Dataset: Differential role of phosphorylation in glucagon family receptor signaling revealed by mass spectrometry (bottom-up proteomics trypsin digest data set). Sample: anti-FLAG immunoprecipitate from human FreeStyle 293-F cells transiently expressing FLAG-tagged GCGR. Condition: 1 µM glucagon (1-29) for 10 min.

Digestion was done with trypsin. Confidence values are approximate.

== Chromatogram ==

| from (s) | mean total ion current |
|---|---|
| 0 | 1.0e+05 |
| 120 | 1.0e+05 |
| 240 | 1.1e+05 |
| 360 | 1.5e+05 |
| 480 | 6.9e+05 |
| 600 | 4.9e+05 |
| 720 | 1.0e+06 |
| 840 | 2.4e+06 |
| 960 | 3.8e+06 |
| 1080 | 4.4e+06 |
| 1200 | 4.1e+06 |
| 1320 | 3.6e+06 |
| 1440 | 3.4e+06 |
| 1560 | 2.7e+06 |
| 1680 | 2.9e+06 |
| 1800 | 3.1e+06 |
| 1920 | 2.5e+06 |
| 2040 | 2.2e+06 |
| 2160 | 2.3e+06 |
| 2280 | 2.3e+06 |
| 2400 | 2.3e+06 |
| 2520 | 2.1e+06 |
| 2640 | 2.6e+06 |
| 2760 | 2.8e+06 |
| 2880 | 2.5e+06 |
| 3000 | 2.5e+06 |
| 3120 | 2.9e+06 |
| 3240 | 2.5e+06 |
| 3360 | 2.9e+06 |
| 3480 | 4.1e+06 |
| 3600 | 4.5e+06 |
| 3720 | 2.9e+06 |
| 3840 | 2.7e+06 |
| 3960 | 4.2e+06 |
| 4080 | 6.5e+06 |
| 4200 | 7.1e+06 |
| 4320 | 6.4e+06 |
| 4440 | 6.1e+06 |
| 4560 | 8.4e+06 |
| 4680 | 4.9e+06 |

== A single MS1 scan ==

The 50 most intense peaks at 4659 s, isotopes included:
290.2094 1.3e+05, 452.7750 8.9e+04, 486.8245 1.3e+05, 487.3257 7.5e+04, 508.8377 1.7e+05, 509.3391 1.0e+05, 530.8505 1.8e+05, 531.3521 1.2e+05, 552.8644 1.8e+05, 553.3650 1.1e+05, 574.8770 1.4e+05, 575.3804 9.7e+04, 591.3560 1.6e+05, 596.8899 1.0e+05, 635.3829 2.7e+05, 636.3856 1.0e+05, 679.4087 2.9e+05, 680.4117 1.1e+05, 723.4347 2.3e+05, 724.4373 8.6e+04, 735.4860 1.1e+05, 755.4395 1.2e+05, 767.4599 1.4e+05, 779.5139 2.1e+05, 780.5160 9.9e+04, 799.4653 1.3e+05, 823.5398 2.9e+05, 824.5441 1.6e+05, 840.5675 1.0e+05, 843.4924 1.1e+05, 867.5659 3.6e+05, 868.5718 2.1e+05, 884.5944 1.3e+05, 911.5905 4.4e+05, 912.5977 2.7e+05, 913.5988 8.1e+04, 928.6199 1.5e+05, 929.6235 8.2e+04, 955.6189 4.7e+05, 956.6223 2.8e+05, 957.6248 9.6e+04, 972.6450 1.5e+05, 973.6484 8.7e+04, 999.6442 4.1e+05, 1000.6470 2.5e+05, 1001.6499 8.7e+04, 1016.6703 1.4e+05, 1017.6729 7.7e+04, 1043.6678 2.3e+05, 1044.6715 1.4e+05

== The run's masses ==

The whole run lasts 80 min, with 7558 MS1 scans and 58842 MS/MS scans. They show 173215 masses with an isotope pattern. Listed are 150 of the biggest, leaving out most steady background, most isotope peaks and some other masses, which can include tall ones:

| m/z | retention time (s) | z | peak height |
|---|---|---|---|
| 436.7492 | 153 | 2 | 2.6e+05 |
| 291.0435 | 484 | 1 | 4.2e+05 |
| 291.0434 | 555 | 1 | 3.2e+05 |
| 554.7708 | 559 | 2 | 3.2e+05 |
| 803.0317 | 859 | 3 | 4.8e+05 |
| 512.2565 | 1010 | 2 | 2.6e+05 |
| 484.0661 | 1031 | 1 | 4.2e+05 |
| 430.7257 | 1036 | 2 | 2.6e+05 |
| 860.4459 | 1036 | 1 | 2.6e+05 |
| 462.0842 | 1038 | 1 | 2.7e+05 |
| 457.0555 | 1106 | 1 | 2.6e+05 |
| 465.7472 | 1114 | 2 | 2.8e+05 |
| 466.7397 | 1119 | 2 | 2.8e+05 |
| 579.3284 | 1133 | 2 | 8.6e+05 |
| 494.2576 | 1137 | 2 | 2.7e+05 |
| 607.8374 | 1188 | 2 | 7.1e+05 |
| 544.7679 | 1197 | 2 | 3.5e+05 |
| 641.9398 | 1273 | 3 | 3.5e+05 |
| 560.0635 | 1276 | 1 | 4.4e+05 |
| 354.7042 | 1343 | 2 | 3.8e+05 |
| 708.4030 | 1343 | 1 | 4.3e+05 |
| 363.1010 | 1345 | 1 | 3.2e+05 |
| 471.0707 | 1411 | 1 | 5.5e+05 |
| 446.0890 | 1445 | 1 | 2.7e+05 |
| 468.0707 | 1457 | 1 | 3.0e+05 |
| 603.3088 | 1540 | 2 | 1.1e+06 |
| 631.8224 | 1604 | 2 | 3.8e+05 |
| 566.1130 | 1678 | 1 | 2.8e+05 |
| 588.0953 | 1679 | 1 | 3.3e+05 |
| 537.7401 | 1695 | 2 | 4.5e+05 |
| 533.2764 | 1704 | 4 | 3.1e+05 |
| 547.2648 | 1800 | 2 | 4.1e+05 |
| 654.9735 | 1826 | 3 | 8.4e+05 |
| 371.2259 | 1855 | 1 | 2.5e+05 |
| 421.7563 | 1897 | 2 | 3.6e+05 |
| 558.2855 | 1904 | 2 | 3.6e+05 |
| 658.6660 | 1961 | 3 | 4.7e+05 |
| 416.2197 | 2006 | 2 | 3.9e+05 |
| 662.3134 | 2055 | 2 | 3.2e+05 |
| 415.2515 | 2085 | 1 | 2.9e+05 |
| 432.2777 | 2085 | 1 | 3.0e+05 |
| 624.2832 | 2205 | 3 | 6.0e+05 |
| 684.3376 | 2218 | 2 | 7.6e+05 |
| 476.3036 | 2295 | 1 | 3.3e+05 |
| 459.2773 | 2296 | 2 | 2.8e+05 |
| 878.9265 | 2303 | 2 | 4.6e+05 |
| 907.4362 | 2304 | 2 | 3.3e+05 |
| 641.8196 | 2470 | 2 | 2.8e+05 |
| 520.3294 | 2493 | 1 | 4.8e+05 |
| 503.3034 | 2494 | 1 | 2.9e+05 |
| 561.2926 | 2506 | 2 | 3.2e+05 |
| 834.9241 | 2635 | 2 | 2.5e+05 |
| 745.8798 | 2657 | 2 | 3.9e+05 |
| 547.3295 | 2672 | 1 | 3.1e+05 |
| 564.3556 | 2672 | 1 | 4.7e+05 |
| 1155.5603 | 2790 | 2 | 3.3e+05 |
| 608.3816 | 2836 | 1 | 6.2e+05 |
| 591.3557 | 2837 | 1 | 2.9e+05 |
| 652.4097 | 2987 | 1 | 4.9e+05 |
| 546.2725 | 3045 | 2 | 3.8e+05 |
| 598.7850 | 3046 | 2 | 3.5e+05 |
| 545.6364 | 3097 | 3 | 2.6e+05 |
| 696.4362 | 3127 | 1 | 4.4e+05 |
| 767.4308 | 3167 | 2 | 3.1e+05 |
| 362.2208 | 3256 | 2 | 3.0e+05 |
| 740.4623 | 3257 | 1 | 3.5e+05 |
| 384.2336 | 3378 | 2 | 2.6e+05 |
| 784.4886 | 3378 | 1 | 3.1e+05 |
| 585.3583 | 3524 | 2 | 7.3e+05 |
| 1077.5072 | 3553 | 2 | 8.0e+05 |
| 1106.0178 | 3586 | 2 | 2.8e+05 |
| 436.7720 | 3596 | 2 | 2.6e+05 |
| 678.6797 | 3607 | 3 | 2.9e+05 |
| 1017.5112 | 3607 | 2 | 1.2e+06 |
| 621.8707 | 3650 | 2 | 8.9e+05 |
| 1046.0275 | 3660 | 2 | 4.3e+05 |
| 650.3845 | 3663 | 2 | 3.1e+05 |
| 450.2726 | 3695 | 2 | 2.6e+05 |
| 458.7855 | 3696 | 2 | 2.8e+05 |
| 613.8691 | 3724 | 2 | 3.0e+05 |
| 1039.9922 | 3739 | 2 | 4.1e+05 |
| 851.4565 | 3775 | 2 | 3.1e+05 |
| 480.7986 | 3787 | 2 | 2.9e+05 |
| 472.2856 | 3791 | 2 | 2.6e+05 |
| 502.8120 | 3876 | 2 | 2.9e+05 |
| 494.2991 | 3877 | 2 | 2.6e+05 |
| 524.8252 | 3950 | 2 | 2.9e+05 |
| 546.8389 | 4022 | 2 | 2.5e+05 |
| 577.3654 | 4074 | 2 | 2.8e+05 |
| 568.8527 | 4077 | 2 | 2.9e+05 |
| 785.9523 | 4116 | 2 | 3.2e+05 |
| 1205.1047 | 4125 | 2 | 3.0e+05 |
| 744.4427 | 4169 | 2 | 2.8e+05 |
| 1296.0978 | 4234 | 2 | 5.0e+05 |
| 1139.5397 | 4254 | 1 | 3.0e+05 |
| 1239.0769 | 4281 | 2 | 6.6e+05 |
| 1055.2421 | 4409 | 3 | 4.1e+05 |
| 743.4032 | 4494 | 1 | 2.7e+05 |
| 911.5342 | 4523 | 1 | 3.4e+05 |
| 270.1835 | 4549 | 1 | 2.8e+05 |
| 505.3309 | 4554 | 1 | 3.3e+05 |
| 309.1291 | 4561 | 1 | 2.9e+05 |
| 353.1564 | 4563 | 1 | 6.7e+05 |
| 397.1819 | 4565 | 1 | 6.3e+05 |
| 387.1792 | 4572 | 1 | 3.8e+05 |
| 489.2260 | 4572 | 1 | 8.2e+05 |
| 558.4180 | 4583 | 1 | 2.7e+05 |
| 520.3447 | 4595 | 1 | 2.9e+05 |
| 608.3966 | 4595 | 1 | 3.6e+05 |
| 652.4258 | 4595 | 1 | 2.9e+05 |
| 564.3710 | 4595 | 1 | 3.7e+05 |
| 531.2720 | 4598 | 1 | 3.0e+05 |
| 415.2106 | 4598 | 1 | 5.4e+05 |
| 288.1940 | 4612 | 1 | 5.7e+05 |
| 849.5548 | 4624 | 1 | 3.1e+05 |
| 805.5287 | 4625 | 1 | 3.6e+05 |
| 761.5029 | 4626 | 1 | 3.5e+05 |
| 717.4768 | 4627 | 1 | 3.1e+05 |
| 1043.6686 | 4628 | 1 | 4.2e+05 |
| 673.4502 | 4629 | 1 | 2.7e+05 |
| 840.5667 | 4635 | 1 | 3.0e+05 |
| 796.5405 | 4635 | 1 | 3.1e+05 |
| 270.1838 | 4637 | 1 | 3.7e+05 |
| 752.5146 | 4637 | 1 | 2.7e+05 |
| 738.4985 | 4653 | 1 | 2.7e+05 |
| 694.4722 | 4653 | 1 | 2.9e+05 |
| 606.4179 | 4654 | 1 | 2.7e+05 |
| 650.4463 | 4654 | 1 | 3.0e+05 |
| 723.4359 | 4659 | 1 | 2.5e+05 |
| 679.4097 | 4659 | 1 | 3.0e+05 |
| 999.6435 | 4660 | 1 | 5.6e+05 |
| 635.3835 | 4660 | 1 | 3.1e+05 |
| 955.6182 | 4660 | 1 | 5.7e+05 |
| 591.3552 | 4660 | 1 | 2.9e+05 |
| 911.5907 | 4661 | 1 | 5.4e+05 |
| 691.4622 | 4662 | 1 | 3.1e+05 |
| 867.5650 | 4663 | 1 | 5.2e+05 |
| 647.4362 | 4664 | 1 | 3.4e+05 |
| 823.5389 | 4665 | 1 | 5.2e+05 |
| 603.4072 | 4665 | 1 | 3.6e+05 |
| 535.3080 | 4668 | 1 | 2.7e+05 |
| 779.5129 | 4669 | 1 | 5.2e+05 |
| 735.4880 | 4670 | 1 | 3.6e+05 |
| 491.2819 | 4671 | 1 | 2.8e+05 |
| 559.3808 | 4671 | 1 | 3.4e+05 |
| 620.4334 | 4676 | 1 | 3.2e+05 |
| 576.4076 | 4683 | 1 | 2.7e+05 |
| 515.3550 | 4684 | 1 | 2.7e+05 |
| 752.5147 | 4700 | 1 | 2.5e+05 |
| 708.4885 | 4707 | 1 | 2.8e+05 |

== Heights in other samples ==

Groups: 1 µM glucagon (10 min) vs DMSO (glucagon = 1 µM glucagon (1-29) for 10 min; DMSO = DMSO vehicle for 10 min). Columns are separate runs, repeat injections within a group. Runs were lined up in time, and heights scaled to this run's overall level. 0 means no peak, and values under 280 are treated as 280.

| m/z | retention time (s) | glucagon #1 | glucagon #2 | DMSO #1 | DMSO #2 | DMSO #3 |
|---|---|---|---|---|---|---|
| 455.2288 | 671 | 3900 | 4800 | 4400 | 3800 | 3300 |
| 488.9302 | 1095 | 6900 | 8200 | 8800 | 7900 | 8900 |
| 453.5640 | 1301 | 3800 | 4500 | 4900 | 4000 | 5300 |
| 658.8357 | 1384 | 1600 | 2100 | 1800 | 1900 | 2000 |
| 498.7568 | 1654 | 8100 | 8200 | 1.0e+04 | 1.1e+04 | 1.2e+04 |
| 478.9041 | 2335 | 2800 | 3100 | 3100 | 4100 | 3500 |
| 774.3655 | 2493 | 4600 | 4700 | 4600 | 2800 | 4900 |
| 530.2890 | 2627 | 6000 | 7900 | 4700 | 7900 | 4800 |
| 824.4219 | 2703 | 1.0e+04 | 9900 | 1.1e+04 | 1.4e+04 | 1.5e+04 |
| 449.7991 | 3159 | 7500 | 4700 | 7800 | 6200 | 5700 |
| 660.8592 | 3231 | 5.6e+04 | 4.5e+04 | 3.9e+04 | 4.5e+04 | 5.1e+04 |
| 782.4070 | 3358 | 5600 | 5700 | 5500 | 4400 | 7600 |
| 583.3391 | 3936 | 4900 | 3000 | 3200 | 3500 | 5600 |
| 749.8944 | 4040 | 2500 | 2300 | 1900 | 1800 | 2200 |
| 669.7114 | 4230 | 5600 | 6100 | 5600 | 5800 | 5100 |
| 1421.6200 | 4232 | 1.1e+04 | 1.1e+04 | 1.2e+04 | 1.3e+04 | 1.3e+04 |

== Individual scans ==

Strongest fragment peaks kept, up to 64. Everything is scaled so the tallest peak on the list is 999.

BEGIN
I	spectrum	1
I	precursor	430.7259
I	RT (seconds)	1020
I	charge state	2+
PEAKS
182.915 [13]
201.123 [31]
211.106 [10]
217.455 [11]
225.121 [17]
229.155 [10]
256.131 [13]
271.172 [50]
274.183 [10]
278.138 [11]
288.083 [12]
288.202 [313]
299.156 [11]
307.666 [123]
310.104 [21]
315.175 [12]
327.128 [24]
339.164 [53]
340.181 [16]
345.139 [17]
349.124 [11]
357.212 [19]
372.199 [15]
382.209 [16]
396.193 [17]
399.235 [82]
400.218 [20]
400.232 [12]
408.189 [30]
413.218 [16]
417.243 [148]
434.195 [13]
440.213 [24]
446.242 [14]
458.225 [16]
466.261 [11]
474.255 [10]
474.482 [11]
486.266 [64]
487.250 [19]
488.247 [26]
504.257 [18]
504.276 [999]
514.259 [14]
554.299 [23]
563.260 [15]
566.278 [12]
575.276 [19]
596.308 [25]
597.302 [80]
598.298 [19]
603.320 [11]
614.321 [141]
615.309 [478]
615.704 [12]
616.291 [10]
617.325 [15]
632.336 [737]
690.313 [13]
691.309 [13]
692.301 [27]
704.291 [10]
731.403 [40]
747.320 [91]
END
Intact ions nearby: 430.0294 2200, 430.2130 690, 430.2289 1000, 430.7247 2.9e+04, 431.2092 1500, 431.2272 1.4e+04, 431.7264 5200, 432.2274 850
Leading candidate: EVQSELR
Certainty: very likely
Protein: Glucagon receptor (GCGR, P47871) (or a close relative)
Matched peaks: {"201.123": "a2", "211.106": "b2-H2O", "288.202": "y2", "307.666": "y5-H2O++", "327.128": "int QSE-H2O", "339.164": "b3-H2O", "345.139": "int QSE", "399.235": "y3-H2O", "400.218": "y3-NH3", "417.243": "y3", "458.225": "int QSEL", "486.266": "y4-H2O", "487.250": "y4-NH3", "504.276": "y4", "614.321": "y5-H2O", "615.309": "y5-NH3", "632.336": "y5", "731.403": "y6"}

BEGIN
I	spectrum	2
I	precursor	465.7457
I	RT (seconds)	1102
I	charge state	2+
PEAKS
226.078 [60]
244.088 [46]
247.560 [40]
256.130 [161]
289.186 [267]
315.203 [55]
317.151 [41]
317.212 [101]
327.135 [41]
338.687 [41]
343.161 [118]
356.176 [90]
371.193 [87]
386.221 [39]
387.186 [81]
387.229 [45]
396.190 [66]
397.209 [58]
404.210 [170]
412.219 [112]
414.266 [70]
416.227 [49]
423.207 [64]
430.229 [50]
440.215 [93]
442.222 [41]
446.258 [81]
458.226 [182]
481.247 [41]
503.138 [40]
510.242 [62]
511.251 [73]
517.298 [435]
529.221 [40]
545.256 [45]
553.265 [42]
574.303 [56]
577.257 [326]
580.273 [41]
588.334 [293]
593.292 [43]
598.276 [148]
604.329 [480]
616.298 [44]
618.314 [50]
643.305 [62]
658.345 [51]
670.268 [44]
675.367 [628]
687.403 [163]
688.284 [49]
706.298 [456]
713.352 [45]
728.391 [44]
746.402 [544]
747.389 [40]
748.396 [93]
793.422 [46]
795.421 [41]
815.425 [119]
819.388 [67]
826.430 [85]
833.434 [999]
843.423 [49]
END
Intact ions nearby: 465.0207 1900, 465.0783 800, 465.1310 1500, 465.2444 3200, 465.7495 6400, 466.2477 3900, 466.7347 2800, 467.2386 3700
Leading candidate: NEVAAEVAK
Certainty: near certain
Protein: Methionine--tRNA ligase, cytoplasmic (MARS1, P56192)
Matched peaks: {"343.161": "b3", "396.190": "b4-H2O", "446.258": "y4", "517.298": "y5", "588.334": "y6", "687.403": "y7", "713.352": "b7"}
Another precursor seems to contribute: PSAASIDAAK/2 at m/z 465.75, with b3 256.130, y3 289.186, y4 404.210, y6 604.329, y7 675.367, y8 746.402, y9 833.434

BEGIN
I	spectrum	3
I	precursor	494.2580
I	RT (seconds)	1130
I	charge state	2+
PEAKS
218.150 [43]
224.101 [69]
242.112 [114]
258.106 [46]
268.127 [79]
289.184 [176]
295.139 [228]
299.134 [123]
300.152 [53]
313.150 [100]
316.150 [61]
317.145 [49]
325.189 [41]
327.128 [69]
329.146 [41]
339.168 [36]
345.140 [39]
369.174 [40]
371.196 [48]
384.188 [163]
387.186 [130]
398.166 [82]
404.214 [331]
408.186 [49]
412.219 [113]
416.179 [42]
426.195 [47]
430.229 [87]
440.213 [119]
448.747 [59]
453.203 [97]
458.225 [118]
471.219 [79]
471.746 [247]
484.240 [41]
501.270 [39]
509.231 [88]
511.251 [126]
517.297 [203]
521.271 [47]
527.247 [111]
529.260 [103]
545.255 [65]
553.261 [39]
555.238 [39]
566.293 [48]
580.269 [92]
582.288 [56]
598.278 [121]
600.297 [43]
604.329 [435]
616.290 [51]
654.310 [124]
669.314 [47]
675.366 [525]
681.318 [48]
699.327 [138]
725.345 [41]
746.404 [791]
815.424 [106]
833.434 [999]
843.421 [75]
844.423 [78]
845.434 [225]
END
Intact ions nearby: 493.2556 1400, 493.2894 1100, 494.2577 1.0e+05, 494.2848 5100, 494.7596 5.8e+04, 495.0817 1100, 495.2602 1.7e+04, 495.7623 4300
Leading candidate: QAAEALDAAK
Certainty: near certain
Protein: Intestinal-type alkaline phosphatase (ALPI, P09923)
Matched peaks: {"218.150": "y2", "289.184": "y3", "387.186": "y4-NH3", "404.214": "y4", "430.229": "y9++", "471.219": "b5", "517.297": "y5", "566.293": "b6-H2O", "681.318": "b7-H2O", "699.327": "b7"}

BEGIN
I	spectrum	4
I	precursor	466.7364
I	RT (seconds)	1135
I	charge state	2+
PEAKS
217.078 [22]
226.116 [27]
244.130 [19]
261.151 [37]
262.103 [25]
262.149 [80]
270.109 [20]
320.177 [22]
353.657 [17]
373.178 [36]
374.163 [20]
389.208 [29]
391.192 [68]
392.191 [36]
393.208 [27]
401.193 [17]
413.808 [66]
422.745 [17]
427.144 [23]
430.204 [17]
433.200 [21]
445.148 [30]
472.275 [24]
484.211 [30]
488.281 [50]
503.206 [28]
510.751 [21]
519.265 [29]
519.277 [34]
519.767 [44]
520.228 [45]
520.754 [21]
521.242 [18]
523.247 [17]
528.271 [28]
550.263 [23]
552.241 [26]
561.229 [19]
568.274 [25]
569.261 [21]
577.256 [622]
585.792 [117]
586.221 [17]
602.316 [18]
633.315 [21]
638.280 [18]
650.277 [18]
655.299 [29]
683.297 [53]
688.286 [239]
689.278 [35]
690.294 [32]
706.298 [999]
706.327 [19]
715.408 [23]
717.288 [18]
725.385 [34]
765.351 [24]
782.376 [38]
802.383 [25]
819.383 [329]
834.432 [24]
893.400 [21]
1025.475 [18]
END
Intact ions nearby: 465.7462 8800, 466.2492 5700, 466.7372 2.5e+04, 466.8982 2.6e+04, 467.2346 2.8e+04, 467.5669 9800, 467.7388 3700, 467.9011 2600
Leading candidate: LLEGEESR
Certainty: near certain
Protein: Keratin, type II cytoskeletal 1 (KRT1, P04264) (or a close relative), a common contaminant
Matched peaks: {"262.149": "y2", "353.657": "y6++", "373.178": "y3-H2O", "374.163": "y3-NH3", "391.192": "y3", "401.193": "y7-H2O++", "503.206": "y4-NH3", "520.228": "y4", "577.256": "y5", "688.286": "y6-H2O", "689.278": "y6-NH3", "706.298": "y6", "819.383": "y7"}

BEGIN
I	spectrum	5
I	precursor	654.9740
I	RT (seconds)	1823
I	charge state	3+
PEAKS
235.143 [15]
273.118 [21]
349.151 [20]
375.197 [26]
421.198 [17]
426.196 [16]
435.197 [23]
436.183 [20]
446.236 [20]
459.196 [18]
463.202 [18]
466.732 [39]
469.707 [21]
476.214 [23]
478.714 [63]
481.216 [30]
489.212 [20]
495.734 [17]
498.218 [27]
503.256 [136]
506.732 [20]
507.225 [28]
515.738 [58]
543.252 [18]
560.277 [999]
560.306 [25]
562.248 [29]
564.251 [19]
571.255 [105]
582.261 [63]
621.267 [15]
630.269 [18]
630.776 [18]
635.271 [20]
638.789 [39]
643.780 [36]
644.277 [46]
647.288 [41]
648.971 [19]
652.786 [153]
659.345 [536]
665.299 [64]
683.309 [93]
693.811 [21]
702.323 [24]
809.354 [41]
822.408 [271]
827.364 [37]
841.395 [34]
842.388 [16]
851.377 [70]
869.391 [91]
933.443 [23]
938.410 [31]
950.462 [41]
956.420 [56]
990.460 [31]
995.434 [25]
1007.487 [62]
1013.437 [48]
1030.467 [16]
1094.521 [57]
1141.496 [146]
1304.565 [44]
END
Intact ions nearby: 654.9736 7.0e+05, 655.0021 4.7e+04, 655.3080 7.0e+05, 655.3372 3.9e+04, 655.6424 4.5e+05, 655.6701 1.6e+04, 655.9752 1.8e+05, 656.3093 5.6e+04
Leading candidate: NAHSATTWSGQYVGGAEAR
Certainty: near certain
Protein: Streptavidin (P22629, Streptomyces avidinii), a common contaminant
Matched peaks: {"273.118": "int SGQ", "349.151": "int GQY", "375.197": "y3", "426.196": "b8-H2O++", "435.197": "b8++", "436.183": "int SGQY", "446.236": "y4", "459.196": "int WSGQ", "463.202": "b5-H2O", "466.732": "y9-H2O++", "469.707": "b9-H2O++", "476.214": "int TTWS", "478.714": "b9++", "481.216": "b5", "495.734": "y10-NH3++", "498.218": "b10-H2O++", "503.256": "y5", "507.225": "b10++", "543.252": "y6-NH3", "560.277": "y6", "562.248": "b11-H2O++", "564.251": "b6-H2O", "571.255": "b11++", "582.261": "b6", "643.780": "b12-H2O++", "644.277": "b12-NH3++", "648.971": "p-H2O+++", "652.786": "b12++", "659.345": "y7", "665.299": "b7-H2O", "683.309": "b7", "693.811": "b13-NH3++", "702.323": "b13++", "822.408": "y8", "841.395": "a8", "851.377": "b8-H2O", "869.391": "b8", "933.443": "y9-NH3", "938.410": "b9-H2O", "950.462": "y9", "956.420": "b9", "990.460": "y10-NH3", "995.434": "b10-H2O", "1007.487": "y10", "1013.437": "b10", "1094.521": "y11", "1141.496": "b11", "1304.565": "b12"}

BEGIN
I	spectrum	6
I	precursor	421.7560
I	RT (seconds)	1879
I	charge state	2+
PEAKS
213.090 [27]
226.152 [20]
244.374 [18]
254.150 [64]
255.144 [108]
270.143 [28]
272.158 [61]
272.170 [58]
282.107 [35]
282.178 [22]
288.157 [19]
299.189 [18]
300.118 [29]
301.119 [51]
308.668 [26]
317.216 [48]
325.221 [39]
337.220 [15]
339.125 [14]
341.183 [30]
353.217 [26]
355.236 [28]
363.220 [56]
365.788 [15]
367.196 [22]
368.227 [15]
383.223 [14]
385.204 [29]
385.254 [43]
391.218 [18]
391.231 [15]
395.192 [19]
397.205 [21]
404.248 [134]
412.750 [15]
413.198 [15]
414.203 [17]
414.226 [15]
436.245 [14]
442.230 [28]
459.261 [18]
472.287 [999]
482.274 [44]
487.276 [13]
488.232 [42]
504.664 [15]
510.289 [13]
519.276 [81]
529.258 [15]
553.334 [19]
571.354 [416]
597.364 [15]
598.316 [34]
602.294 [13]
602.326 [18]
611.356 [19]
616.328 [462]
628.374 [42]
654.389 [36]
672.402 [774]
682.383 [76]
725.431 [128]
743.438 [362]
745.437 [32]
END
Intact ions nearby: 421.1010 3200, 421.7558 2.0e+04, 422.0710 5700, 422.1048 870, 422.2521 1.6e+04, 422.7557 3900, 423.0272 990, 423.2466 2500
Leading candidate: VATVSLPR
Certainty: near certain
Protein: Trypsin (P00761, Sus scrofa), a common contaminant
Matched peaks: {"254.150": "b3-H2O", "255.144": "y2-NH3", "270.143": "int TVS-H2O", "272.158": "b3", "272.170": "y2", "288.157": "int TVS", "353.217": "b4-H2O", "363.220": "y7-H2O++", "368.227": "y3-NH3", "385.254": "y3", "412.750": "p-H2O++", "472.287": "y4", "553.334": "b6-H2O", "654.389": "y6-H2O", "672.402": "y6", "725.431": "y7-H2O", "743.438": "y7"}

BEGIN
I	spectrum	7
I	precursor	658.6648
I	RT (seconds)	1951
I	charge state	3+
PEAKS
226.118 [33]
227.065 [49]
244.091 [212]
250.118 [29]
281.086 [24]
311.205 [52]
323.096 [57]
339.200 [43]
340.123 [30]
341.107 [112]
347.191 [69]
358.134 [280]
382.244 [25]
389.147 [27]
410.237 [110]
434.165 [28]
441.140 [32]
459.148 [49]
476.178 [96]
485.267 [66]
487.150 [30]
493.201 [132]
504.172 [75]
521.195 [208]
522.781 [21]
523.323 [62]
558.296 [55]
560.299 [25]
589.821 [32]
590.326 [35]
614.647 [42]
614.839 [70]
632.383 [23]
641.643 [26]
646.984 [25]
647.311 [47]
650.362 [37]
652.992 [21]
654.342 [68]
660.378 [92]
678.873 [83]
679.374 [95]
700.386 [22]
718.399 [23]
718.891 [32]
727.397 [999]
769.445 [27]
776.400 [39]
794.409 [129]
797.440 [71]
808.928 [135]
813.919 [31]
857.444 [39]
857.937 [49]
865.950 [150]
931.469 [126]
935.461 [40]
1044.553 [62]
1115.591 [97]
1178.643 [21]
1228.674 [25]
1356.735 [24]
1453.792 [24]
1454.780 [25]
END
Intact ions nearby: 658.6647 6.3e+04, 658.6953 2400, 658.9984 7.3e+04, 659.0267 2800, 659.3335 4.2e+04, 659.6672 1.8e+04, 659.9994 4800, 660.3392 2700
Leading candidate: DQNYPGAIAIHHPNVAEK
Certainty: near certain
Protein: Protease 1 (P15636, Achromobacter lyticus), a common contaminant
Matched peaks: {"226.118": "int PGA", "227.065": "b2-NH3", "244.091": "b2", "339.200": "int PGAI", "340.123": "b3-H2O", "341.107": "b3-NH3", "347.191": "y3", "358.134": "b3", "410.237": "int PGAIA", "493.201": "a4", "504.172": "b4-NH3", "521.195": "b4", "522.781": "y9++", "523.323": "int PGAIAI", "558.296": "y10++", "560.299": "y5", "614.839": "y11++", "650.362": "y12++", "652.992": "p-NH3+++", "678.873": "y13++", "679.374": "y13++ M+1", "718.399": "y14-H2O++", "718.891": "y14-NH3++", "727.397": "y14++", "776.400": "y7-H2O", "794.409": "y7", "808.928": "y15++", "857.444": "y16-NH3++", "865.950": "y16++", "931.469": "y8", "1044.553": "y9", "1115.591": "y10", "1228.674": "y11", "1356.735": "y13", "1453.792": "y14"}

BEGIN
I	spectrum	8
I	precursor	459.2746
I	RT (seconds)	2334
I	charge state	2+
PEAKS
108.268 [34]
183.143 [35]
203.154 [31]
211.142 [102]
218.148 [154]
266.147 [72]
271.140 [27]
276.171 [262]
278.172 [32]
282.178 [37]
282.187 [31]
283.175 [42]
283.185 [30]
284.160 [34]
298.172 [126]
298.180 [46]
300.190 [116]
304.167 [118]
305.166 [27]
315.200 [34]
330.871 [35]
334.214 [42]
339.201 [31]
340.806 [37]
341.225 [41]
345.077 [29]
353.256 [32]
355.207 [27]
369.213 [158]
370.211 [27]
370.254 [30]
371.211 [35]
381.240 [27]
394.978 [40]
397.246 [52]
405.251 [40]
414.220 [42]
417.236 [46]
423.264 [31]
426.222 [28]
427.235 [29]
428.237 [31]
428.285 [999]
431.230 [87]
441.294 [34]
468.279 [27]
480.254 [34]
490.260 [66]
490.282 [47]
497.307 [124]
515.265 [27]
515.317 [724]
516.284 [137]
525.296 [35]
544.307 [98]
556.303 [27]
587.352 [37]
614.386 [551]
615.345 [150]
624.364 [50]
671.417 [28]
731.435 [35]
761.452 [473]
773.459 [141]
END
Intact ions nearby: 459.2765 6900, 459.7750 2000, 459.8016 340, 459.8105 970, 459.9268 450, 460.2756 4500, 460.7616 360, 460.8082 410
Leading candidate: [+57.0215]-VFVSPLAK
Certainty: very likely
Protein: Dihydrolipoyllysine-residue acetyltransferase component of pyruvate dehydrogenase complex, mitochondrial (DLAT, P10515)
Matched peaks: {"211.142": "int PL", "218.148": "y2", "266.147": "int VSP-H2O", "276.171": "a2", "282.178": "int PLA", "284.160": "int VSP", "304.167": "b2", "369.213": "int SPLA", "428.285": "y4", "490.260": "b4", "497.307": "y5-H2O", "515.317": "y5", "614.386": "y6", "761.452": "y7"}

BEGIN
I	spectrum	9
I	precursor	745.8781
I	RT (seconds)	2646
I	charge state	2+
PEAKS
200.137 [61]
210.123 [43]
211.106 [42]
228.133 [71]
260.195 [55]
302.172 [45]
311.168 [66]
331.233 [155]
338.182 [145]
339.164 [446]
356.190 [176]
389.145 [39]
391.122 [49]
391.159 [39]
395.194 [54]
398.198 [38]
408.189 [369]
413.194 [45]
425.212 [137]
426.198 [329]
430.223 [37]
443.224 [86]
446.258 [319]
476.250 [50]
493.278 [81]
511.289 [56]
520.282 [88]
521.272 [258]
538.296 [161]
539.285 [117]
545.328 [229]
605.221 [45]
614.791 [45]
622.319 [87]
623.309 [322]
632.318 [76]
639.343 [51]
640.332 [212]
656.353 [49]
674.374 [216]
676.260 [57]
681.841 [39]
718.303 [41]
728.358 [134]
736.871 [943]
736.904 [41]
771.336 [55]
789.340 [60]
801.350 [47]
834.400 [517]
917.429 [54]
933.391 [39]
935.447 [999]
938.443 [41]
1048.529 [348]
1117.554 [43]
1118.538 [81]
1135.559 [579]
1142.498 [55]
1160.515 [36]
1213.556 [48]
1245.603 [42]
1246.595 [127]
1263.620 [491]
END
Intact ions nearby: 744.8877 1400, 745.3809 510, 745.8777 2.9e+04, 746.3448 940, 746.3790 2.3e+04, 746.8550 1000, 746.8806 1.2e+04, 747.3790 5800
Leading candidate: QVQSLTC[+57.0215]EVDALK
Certainty: near certain
Protein: Vimentin (VIM, P08670)
Matched peaks: {"200.137": "a2", "210.123": "b2-H2O", "211.106": "b2-NH3", "228.133": "b2", "260.195": "y2", "302.172": "int SLT", "331.233": "y3", "338.182": "b3-H2O", "339.164": "b3-NH3", "356.190": "b3", "389.145": "int C[+57.0215]EV", "425.212": "b4-H2O", "426.198": "b4-NH3", "443.224": "b4", "446.258": "y4", "538.296": "b5-H2O", "539.285": "b5-NH3", "545.328": "y5", "623.309": "y11-H2O++", "632.318": "y11++", "639.343": "b6-H2O", "640.332": "b6-NH3", "656.353": "y6-H2O", "674.374": "y6", "681.841": "y12++", "736.871": "p-H2O++", "834.400": "y7", "917.429": "y8-H2O", "935.447": "y8", "1048.529": "y9", "1117.554": "y10-H2O", "1118.538": "y10-NH3", "1135.559": "y10", "1142.498": "b10-H2O", "1160.515": "b10", "1213.556": "b11-H2O", "1245.603": "y11-H2O", "1246.595": "y11-NH3", "1263.620": "y11"}

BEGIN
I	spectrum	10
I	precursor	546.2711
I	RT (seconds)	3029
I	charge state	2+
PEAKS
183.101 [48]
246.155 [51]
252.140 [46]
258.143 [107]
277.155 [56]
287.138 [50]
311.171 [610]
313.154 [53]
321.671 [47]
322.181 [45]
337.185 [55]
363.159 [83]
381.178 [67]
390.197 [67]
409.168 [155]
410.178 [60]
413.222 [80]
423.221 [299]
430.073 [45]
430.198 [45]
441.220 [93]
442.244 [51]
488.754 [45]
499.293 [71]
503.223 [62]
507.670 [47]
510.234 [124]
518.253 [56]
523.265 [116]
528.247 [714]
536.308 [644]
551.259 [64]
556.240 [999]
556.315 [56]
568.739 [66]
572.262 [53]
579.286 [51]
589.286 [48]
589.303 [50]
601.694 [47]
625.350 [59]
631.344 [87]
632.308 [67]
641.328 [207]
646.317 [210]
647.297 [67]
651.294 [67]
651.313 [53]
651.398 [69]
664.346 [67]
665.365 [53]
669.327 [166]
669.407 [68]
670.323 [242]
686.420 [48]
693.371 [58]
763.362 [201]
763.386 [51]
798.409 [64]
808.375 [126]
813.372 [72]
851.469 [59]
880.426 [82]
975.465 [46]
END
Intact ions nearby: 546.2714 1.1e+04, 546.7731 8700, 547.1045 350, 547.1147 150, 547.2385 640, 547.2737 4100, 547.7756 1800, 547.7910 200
Leading candidate: SPEQNLFEK
Certainty: likely
Protein: Pannexin-2 (PANX2, Q96RD6), if the peptide is right
Matched peaks: {"258.143": "y2-H2O", "423.221": "y3", "536.308": "y4", "556.240": "b5", "641.328": "a6", "651.313": "b6-H2O", "669.327": "b6"}

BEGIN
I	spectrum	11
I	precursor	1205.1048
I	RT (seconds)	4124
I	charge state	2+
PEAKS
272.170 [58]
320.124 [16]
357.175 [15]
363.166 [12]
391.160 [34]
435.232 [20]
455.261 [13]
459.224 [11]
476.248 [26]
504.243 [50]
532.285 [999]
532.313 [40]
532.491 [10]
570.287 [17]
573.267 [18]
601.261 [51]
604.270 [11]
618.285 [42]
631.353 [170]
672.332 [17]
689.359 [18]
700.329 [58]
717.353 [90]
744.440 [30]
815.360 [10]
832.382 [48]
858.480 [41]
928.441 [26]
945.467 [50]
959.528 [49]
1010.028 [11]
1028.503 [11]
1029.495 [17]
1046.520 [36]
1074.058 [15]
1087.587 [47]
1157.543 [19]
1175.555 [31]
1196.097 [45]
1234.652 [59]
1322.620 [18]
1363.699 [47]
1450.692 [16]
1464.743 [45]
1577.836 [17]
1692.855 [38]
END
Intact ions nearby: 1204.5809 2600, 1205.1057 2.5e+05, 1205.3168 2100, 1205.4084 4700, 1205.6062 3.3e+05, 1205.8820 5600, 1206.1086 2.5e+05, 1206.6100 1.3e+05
Leading candidate: FDGALNVDLTEFQTNLVPYPR
Certainty: near certain
Protein: Tubulin alpha-1A chain (TUBA1A, Q71U36) (or a close relative)
Matched peaks: {"272.170": "y2", "320.124": "b3", "357.175": "int DGAL", "363.166": "a4", "391.160": "b4", "435.232": "y3", "476.248": "a5", "504.243": "b5", "532.285": "y4", "601.261": "b6-NH3", "618.285": "b6", "631.353": "y5", "689.359": "a7", "700.329": "b7-NH3", "717.353": "b7", "744.440": "y6", "815.360": "b8-NH3", "832.382": "b8", "858.480": "y7", "928.441": "b9-NH3", "945.467": "b9", "959.528": "y8", "1010.028": "y17++", "1028.503": "b10-H2O", "1029.495": "b10-NH3", "1046.520": "b10", "1074.058": "y19++", "1087.587": "y9", "1157.543": "b11-H2O", "1175.555": "b11", "1196.097": "p-H2O++", "1234.652": "y10", "1322.620": "b12", "1363.699": "y11", "1450.692": "b13", "1464.743": "y12", "1577.836": "y13", "1692.855": "y14"}

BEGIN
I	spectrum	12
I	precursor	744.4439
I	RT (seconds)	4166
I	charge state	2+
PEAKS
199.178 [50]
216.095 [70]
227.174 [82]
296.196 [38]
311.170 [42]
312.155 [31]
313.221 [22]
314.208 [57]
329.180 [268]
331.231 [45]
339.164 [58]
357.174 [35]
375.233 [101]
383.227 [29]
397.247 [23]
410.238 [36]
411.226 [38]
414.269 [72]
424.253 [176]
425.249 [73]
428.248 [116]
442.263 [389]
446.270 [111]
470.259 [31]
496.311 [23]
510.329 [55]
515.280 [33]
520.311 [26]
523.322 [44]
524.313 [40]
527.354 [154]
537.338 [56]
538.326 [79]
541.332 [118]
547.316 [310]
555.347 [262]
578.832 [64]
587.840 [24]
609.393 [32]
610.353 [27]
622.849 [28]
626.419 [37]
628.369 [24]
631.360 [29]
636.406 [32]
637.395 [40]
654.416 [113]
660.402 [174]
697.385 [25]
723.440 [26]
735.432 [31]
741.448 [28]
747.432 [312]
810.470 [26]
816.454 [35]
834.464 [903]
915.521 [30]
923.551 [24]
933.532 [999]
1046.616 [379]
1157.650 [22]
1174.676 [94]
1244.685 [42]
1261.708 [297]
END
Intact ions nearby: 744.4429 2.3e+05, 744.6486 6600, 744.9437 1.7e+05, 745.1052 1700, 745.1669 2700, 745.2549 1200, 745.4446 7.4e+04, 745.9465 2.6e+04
Leading candidate: LISQIVSSITASLR
Certainty: near certain
Protein: Tubulin alpha-1B chain (TUBA1B, P68363) (or a close relative)
Matched peaks: {"199.178": "a2", "216.095": "int SQ", "227.174": "b2", "296.196": "b3-H2O", "311.170": "int ISQ-H2O", "314.208": "b3", "329.180": "int ISQ", "375.233": "y3", "414.269": "a4", "424.253": "b4-H2O", "428.248": "int SQIV", "442.263": "b4", "446.270": "y4", "527.354": "a5", "537.338": "b5-H2O", "538.326": "b5-NH3", "547.316": "y5", "555.347": "b5", "578.832": "y11-H2O++", "587.840": "y11++", "622.849": "y12-NH3++", "626.419": "a6", "631.360": "y12++", "636.406": "b6-H2O", "637.395": "b6-NH3", "654.416": "b6", "660.402": "y6", "723.440": "b7-H2O", "735.432": "p-H2O++", "741.448": "b7", "747.432": "y7", "810.470": "b8-H2O", "816.454": "y8-H2O", "834.464": "y8", "915.521": "y9-H2O", "923.551": "b9-H2O", "933.532": "y9", "1046.616": "y10", "1157.650": "y11-NH3", "1174.676": "y11", "1244.685": "y12-NH3", "1261.708": "y12"}

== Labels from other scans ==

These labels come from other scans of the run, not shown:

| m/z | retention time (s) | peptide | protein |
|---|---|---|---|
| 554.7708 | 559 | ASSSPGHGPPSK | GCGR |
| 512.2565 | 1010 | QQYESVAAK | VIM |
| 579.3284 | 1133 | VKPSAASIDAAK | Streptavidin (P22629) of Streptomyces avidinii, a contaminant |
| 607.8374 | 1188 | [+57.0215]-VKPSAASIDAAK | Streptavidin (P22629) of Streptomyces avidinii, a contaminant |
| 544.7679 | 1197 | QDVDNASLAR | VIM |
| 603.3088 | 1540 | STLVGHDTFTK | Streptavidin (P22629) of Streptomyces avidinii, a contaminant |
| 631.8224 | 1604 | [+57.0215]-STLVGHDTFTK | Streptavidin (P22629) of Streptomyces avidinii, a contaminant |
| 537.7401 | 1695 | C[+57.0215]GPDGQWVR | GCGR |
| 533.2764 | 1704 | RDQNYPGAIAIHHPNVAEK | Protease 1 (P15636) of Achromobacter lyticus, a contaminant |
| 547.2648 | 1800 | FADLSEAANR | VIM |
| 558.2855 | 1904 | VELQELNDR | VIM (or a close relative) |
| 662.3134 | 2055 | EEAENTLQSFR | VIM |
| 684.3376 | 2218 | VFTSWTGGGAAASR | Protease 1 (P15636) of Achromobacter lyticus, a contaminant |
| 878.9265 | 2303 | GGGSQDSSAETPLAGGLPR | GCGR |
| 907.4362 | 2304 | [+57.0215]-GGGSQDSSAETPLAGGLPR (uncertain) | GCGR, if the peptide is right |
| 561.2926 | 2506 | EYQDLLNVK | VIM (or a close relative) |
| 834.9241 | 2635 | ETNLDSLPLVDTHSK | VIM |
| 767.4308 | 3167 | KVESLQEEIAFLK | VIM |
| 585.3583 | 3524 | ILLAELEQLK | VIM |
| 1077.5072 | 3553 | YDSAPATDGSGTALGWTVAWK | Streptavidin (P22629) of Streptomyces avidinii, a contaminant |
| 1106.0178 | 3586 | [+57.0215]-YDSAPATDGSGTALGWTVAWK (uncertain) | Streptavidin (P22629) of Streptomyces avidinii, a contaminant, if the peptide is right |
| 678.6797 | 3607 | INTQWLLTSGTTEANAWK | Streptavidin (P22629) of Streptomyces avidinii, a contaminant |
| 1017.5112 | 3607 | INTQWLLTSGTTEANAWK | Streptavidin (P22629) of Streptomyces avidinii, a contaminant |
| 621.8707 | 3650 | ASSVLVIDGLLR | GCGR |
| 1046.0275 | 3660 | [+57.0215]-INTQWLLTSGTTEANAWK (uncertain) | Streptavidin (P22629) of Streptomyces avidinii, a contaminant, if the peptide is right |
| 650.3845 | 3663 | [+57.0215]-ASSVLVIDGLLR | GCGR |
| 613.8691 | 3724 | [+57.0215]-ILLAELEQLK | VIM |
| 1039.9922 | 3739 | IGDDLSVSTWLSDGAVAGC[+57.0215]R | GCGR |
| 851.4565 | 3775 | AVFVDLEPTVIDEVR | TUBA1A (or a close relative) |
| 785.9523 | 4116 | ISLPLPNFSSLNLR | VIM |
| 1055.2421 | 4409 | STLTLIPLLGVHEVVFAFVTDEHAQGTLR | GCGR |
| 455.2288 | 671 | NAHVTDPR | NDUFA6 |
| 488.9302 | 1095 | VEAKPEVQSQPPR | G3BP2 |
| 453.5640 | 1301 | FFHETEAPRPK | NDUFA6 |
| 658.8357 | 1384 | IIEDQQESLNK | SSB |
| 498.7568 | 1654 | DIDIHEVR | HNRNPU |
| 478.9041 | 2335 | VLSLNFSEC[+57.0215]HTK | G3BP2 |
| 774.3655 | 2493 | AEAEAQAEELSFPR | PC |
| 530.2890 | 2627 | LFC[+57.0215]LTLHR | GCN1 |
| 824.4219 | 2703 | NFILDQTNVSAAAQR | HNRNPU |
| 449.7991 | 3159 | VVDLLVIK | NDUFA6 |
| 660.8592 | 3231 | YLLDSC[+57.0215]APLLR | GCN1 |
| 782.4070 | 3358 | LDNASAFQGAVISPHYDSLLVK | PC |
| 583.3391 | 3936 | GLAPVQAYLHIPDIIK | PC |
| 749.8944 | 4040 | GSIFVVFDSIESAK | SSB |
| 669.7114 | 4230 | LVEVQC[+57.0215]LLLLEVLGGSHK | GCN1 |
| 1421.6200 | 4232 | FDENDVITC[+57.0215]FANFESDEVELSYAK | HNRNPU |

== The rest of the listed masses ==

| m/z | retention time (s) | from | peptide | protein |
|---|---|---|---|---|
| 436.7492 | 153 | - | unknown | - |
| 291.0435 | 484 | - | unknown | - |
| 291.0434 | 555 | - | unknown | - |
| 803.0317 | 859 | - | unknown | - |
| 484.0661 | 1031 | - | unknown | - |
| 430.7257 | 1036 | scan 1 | EVQSELR | GCGR (or a close relative) |
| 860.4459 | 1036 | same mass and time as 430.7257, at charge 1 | EVQSELR | GCGR (or a close relative) |
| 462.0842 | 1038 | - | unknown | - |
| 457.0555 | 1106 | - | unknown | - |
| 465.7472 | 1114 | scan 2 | NEVAAEVAK | MARS1 |
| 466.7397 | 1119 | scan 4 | LLEGEESR | KRT1 (or a close relative), a contaminant |
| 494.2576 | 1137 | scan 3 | QAAEALDAAK | ALPI |
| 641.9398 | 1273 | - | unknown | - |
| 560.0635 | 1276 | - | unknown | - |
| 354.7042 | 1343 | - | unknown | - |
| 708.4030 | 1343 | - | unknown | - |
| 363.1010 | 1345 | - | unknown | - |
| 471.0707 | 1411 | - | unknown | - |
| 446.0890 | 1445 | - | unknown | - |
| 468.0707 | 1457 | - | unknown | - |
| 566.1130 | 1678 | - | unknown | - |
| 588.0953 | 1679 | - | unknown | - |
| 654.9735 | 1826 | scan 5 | NAHSATTWSGQYVGGAEAR | Streptavidin (P22629) of Streptomyces avidinii, a contaminant |
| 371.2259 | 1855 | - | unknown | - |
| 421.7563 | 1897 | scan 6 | VATVSLPR | Trypsin (P00761) of Sus scrofa, a contaminant |
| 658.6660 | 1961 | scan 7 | DQNYPGAIAIHHPNVAEK | Protease 1 (P15636) of Achromobacter lyticus, a contaminant |
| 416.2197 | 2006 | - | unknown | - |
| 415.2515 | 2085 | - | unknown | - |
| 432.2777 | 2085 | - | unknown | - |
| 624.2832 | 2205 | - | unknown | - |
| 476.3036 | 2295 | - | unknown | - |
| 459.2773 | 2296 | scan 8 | [+57.0215]-VFVSPLAK | DLAT |
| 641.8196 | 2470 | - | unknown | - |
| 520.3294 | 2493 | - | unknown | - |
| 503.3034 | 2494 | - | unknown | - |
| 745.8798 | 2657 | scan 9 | QVQSLTC[+57.0215]EVDALK | VIM |
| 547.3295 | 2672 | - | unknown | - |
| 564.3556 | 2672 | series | probably an ethoxylated polymer, in a series with steps of C2H4O | - |
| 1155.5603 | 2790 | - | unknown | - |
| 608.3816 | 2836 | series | probably an ethoxylated polymer, in a series with steps of C2H4O | - |
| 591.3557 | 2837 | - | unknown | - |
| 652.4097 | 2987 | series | probably an ethoxylated polymer, in a series with steps of C2H4O | - |
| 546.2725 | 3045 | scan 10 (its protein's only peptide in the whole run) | SPEQNLFEK (uncertain) | PANX2, if the peptide is right (rests on one peptide) |
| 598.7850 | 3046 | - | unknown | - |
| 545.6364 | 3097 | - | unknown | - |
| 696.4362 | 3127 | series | probably an ethoxylated polymer, in a series with steps of C2H4O | - |
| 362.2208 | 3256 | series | probably an ethoxylated polymer, in a series with steps of C2H4O | - |
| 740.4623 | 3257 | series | probably an ethoxylated polymer, in a series with steps of C2H4O | - |
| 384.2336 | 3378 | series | probably an ethoxylated polymer, in a series with steps of C2H4O | - |
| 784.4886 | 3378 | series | probably an ethoxylated polymer, in a series with steps of C2H4O | - |
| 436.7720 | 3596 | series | probably an ethoxylated polymer, in a series with steps of C2H4O | - |
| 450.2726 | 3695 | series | probably an ethoxylated polymer, in a series with steps of C2H4O | - |
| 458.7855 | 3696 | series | probably an ethoxylated polymer, in a series with steps of C2H4O | - |
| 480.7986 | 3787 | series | probably an ethoxylated polymer, in a series with steps of C2H4O | - |
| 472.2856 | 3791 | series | probably an ethoxylated polymer, in a series with steps of C2H4O | - |
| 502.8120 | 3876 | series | probably an ethoxylated polymer, in a series with steps of C2H4O | - |
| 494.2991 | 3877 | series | probably an ethoxylated polymer, in a series with steps of C2H4O | - |
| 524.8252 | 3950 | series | probably an ethoxylated polymer, in a series with steps of C2H4O | - |
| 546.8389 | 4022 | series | probably an ethoxylated polymer, in a series with steps of C2H4O | - |
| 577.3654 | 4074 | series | probably an ethoxylated polymer, in a series with steps of C2H4O | - |
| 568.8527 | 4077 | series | probably an ethoxylated polymer, in a series with steps of C2H4O | - |
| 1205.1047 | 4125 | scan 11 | FDGALNVDLTEFQTNLVPYPR | TUBA1A (or a close relative) |
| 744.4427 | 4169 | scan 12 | LISQIVSSITASLR | TUBA1B (or a close relative) |
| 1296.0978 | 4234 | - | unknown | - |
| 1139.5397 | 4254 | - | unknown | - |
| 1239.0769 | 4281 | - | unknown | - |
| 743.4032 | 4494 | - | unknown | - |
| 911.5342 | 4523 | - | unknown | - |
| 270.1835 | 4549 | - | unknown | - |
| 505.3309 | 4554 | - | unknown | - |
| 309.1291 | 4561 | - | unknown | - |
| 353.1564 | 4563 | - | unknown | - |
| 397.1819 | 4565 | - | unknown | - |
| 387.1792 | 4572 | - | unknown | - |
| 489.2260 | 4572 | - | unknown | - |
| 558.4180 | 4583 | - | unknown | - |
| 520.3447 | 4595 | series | probably an ethoxylated polymer, in a series with steps of C2H4O | - |
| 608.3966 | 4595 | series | probably an ethoxylated polymer, in a series with steps of C2H4O | - |
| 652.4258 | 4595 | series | probably an ethoxylated polymer, in a series with steps of C2H4O | - |
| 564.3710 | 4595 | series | probably an ethoxylated polymer, in a series with steps of C2H4O | - |
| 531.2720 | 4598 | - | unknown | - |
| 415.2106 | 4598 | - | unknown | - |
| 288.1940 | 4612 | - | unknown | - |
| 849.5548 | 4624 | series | probably an ethoxylated polymer, in a series with steps of C2H4O | - |
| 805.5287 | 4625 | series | probably an ethoxylated polymer, in a series with steps of C2H4O | - |
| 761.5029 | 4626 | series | probably an ethoxylated polymer, in a series with steps of C2H4O | - |
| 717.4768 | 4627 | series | probably an ethoxylated polymer, in a series with steps of C2H4O | - |
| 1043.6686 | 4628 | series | probably an ethoxylated polymer, in a series with steps of C2H4O | - |
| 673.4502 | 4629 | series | probably an ethoxylated polymer, in a series with steps of C2H4O | - |
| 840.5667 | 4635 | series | probably an ethoxylated polymer, in a series with steps of C2H4O | - |
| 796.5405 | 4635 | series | probably an ethoxylated polymer, in a series with steps of C2H4O | - |
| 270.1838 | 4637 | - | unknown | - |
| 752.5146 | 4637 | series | probably an ethoxylated polymer, in a series with steps of C2H4O | - |
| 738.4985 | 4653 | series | probably an ethoxylated polymer, in a series with steps of C2H4O | - |
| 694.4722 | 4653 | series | probably an ethoxylated polymer, in a series with steps of C2H4O | - |
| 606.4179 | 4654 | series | probably an ethoxylated polymer, in a series with steps of C2H4O | - |
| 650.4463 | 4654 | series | probably an ethoxylated polymer, in a series with steps of C2H4O | - |
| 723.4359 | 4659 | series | probably an ethoxylated polymer, in a series with steps of C2H4O | - |
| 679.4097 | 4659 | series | probably an ethoxylated polymer, in a series with steps of C2H4O | - |
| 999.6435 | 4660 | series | probably an ethoxylated polymer, in a series with steps of C2H4O | - |
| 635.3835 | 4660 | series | probably an ethoxylated polymer, in a series with steps of C2H4O | - |
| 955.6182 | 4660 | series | probably an ethoxylated polymer, in a series with steps of C2H4O | - |
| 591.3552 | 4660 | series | probably an ethoxylated polymer, in a series with steps of C2H4O | - |
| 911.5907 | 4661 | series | probably an ethoxylated polymer, in a series with steps of C2H4O | - |
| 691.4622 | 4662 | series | probably an ethoxylated polymer, in a series with steps of C2H4O | - |
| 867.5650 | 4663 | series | probably an ethoxylated polymer, in a series with steps of C2H4O | - |
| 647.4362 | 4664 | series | probably an ethoxylated polymer, in a series with steps of C2H4O | - |
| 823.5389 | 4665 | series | probably an ethoxylated polymer, in a series with steps of C2H4O | - |
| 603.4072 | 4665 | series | probably an ethoxylated polymer, in a series with steps of C2H4O | - |
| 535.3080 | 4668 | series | probably an ethoxylated polymer, in a series with steps of C2H4O | - |
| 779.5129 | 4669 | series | probably an ethoxylated polymer, in a series with steps of C2H4O | - |
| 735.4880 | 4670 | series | probably an ethoxylated polymer, in a series with steps of C2H4O | - |
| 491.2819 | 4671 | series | probably an ethoxylated polymer, in a series with steps of C2H4O | - |
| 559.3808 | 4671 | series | probably an ethoxylated polymer, in a series with steps of C2H4O | - |
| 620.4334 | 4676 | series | probably an ethoxylated polymer, in a series with steps of C2H4O | - |
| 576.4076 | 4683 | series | probably an ethoxylated polymer, in a series with steps of C2H4O | - |
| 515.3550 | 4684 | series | probably an ethoxylated polymer, in a series with steps of C2H4O | - |
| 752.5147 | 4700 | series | probably an ethoxylated polymer, in a series with steps of C2H4O | - |
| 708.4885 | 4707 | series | probably an ethoxylated polymer, in a series with steps of C2H4O | - |

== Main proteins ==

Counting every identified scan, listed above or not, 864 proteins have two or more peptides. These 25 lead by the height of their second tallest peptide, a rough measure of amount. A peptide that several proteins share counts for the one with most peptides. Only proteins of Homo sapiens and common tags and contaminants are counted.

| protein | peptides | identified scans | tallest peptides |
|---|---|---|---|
| Streptavidin (P22629, Streptomyces avidinii), a common contaminant | 43 | 536 | 1.2e+06 1.1e+06 8.6e+05 |
| Protease 1 (P15636, Achromobacter lyticus), a common contaminant | 43 | 249 | 7.6e+05 4.8e+05 4.7e+05 |
| Glucagon receptor (GCGR, P47871) | 51 | 503 | 8.9e+05 4.6e+05 4.5e+05 |
| Vimentin (VIM, P08670) | 59 | 490 | 7.3e+05 4.1e+05 3.9e+05 |
| Tubulin alpha-1A chain (TUBA1A, Q71U36) (or a close relative) | 43 | 287 | 3.8e+05 3.1e+05 2.4e+05 |
| Tubulin beta-4B chain (TUBB4B, P68371) | 50 | 322 | 2.1e+05 2.0e+05 1.4e+05 |
| Keratin, type II cytoskeletal 1 (KRT1, P04264), a common contaminant | 83 | 248 | 2.8e+05 1.9e+05 1.2e+05 |
| Protein S100-A9 (S100A9, P06702) | 36 | 149 | 2.2e+05 1.8e+05 1.8e+05 |
| Heat shock 70 kDa protein 1A (HSPA1A, P0DMV8) | 55 | 317 | 2.0e+05 1.5e+05 1.3e+05 |
| Small ribosomal subunit protein eS19 (RPS19, P39019) | 11 | 61 | 1.5e+05 1.4e+05 1.1e+05 |
| Keratin, type I cytoskeletal 10 (KRT10, P13645), a common contaminant | 65 | 235 | 2.4e+05 1.2e+05 1.1e+05 |
| Actin, cytoplasmic 2 (ACTG1, P63261) | 32 | 114 | 1.3e+05 1.2e+05 1.2e+05 |
| Small ribosomal subunit protein uS13 (RPS18, P62269) | 12 | 60 | 1.4e+05 1.2e+05 1.1e+05 |
| Lipoamide acyltransferase component of branched-chain alpha-keto acid dehydrogenase complex, mitochondrial (DBT, P11182) | 27 | 180 | 1.2e+05 1.1e+05 9.8e+04 |
| Ubiquitin-ribosomal protein eS31 fusion protein (RPS27A, P62979) | 8 | 32 | 1.3e+05 1.0e+05 7.1e+04 |
| Tubulin alpha-1B chain (TUBA1B, P68363) (or a close relative) | 3 | 22 | 2.8e+05 1.0e+05 2300 |
| Propionyl-CoA carboxylase beta chain, mitochondrial (PCCB, P05166) | 30 | 133 | 1.1e+05 9.5e+04 8.7e+04 |
| Dihydrolipoyllysine-residue acetyltransferase component of pyruvate dehydrogenase complex, mitochondrial (DLAT, P10515) | 25 | 150 | 2.8e+05 9.1e+04 7.6e+04 |
| Tubulin beta chain (TUBB, P07437) | 6 | 60 | 1.1e+05 8.8e+04 5.3e+04 |
| Keratin, type II cytoskeletal 6A (KRT6A, P02538), a common contaminant | 72 | 238 | 8.6e+04 8.5e+04 7.7e+04 |
| Small ribosomal subunit protein eS10 (RPS10, P46783) | 18 | 117 | 2.2e+05 7.8e+04 4.5e+04 |
| Small ribosomal subunit protein eS25 (RPS25, P62851) | 4 | 19 | 8.2e+04 7.7e+04 4.9e+04 |
| ADP/ATP translocase 2 (SLC25A5, P05141) | 25 | 91 | 7.5e+04 7.3e+04 7.0e+04 |
| Methylcrotonoyl-CoA carboxylase beta chain, mitochondrial (MCCC2, Q9HCC0) | 41 | 227 | 9.1e+04 7.1e+04 6.8e+04 |
| Elongation factor 1-alpha 1 (EEF1A1, P68104) (or a close relative) | 25 | 115 | 7.3e+04 7.1e+04 5.8e+04 |

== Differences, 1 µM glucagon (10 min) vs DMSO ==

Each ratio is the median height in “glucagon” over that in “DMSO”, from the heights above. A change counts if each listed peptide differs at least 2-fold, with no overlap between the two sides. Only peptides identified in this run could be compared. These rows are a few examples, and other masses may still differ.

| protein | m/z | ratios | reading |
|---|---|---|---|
| Stalled ribosome sensor GCN1 (GCN1, Q92616) | 660.8592, 530.2890, 669.7114 | 1.1, 1.4, 1 | no clear difference |
| Lupus La protein (SSB, P05455) | 749.8944, 658.8357 | 1.3, 0.97 | no clear difference |
| Pyruvate carboxylase, mitochondrial (PC, P11498) | 782.4070, 583.3391, 774.3655 | 1, 1.1, 1 | no clear difference |
| NADH dehydrogenase [ubiquinone] 1 alpha subcomplex subunit 6 (NDUFA6, P56556) | 449.7991, 455.2288, 453.5640 | 0.98, 1.1, 0.85 | no clear difference |
| Ras GTPase-activating protein-binding protein 2 (G3BP2, Q9UN86) | 488.9302, 478.9041 | 0.86, 0.84 | no clear difference |
| Heterogeneous nuclear ribonucleoprotein U (HNRNPU, Q00839) | 1421.6200, 824.4219, 498.7568 | 0.85, 0.71, 0.74 | no clear difference |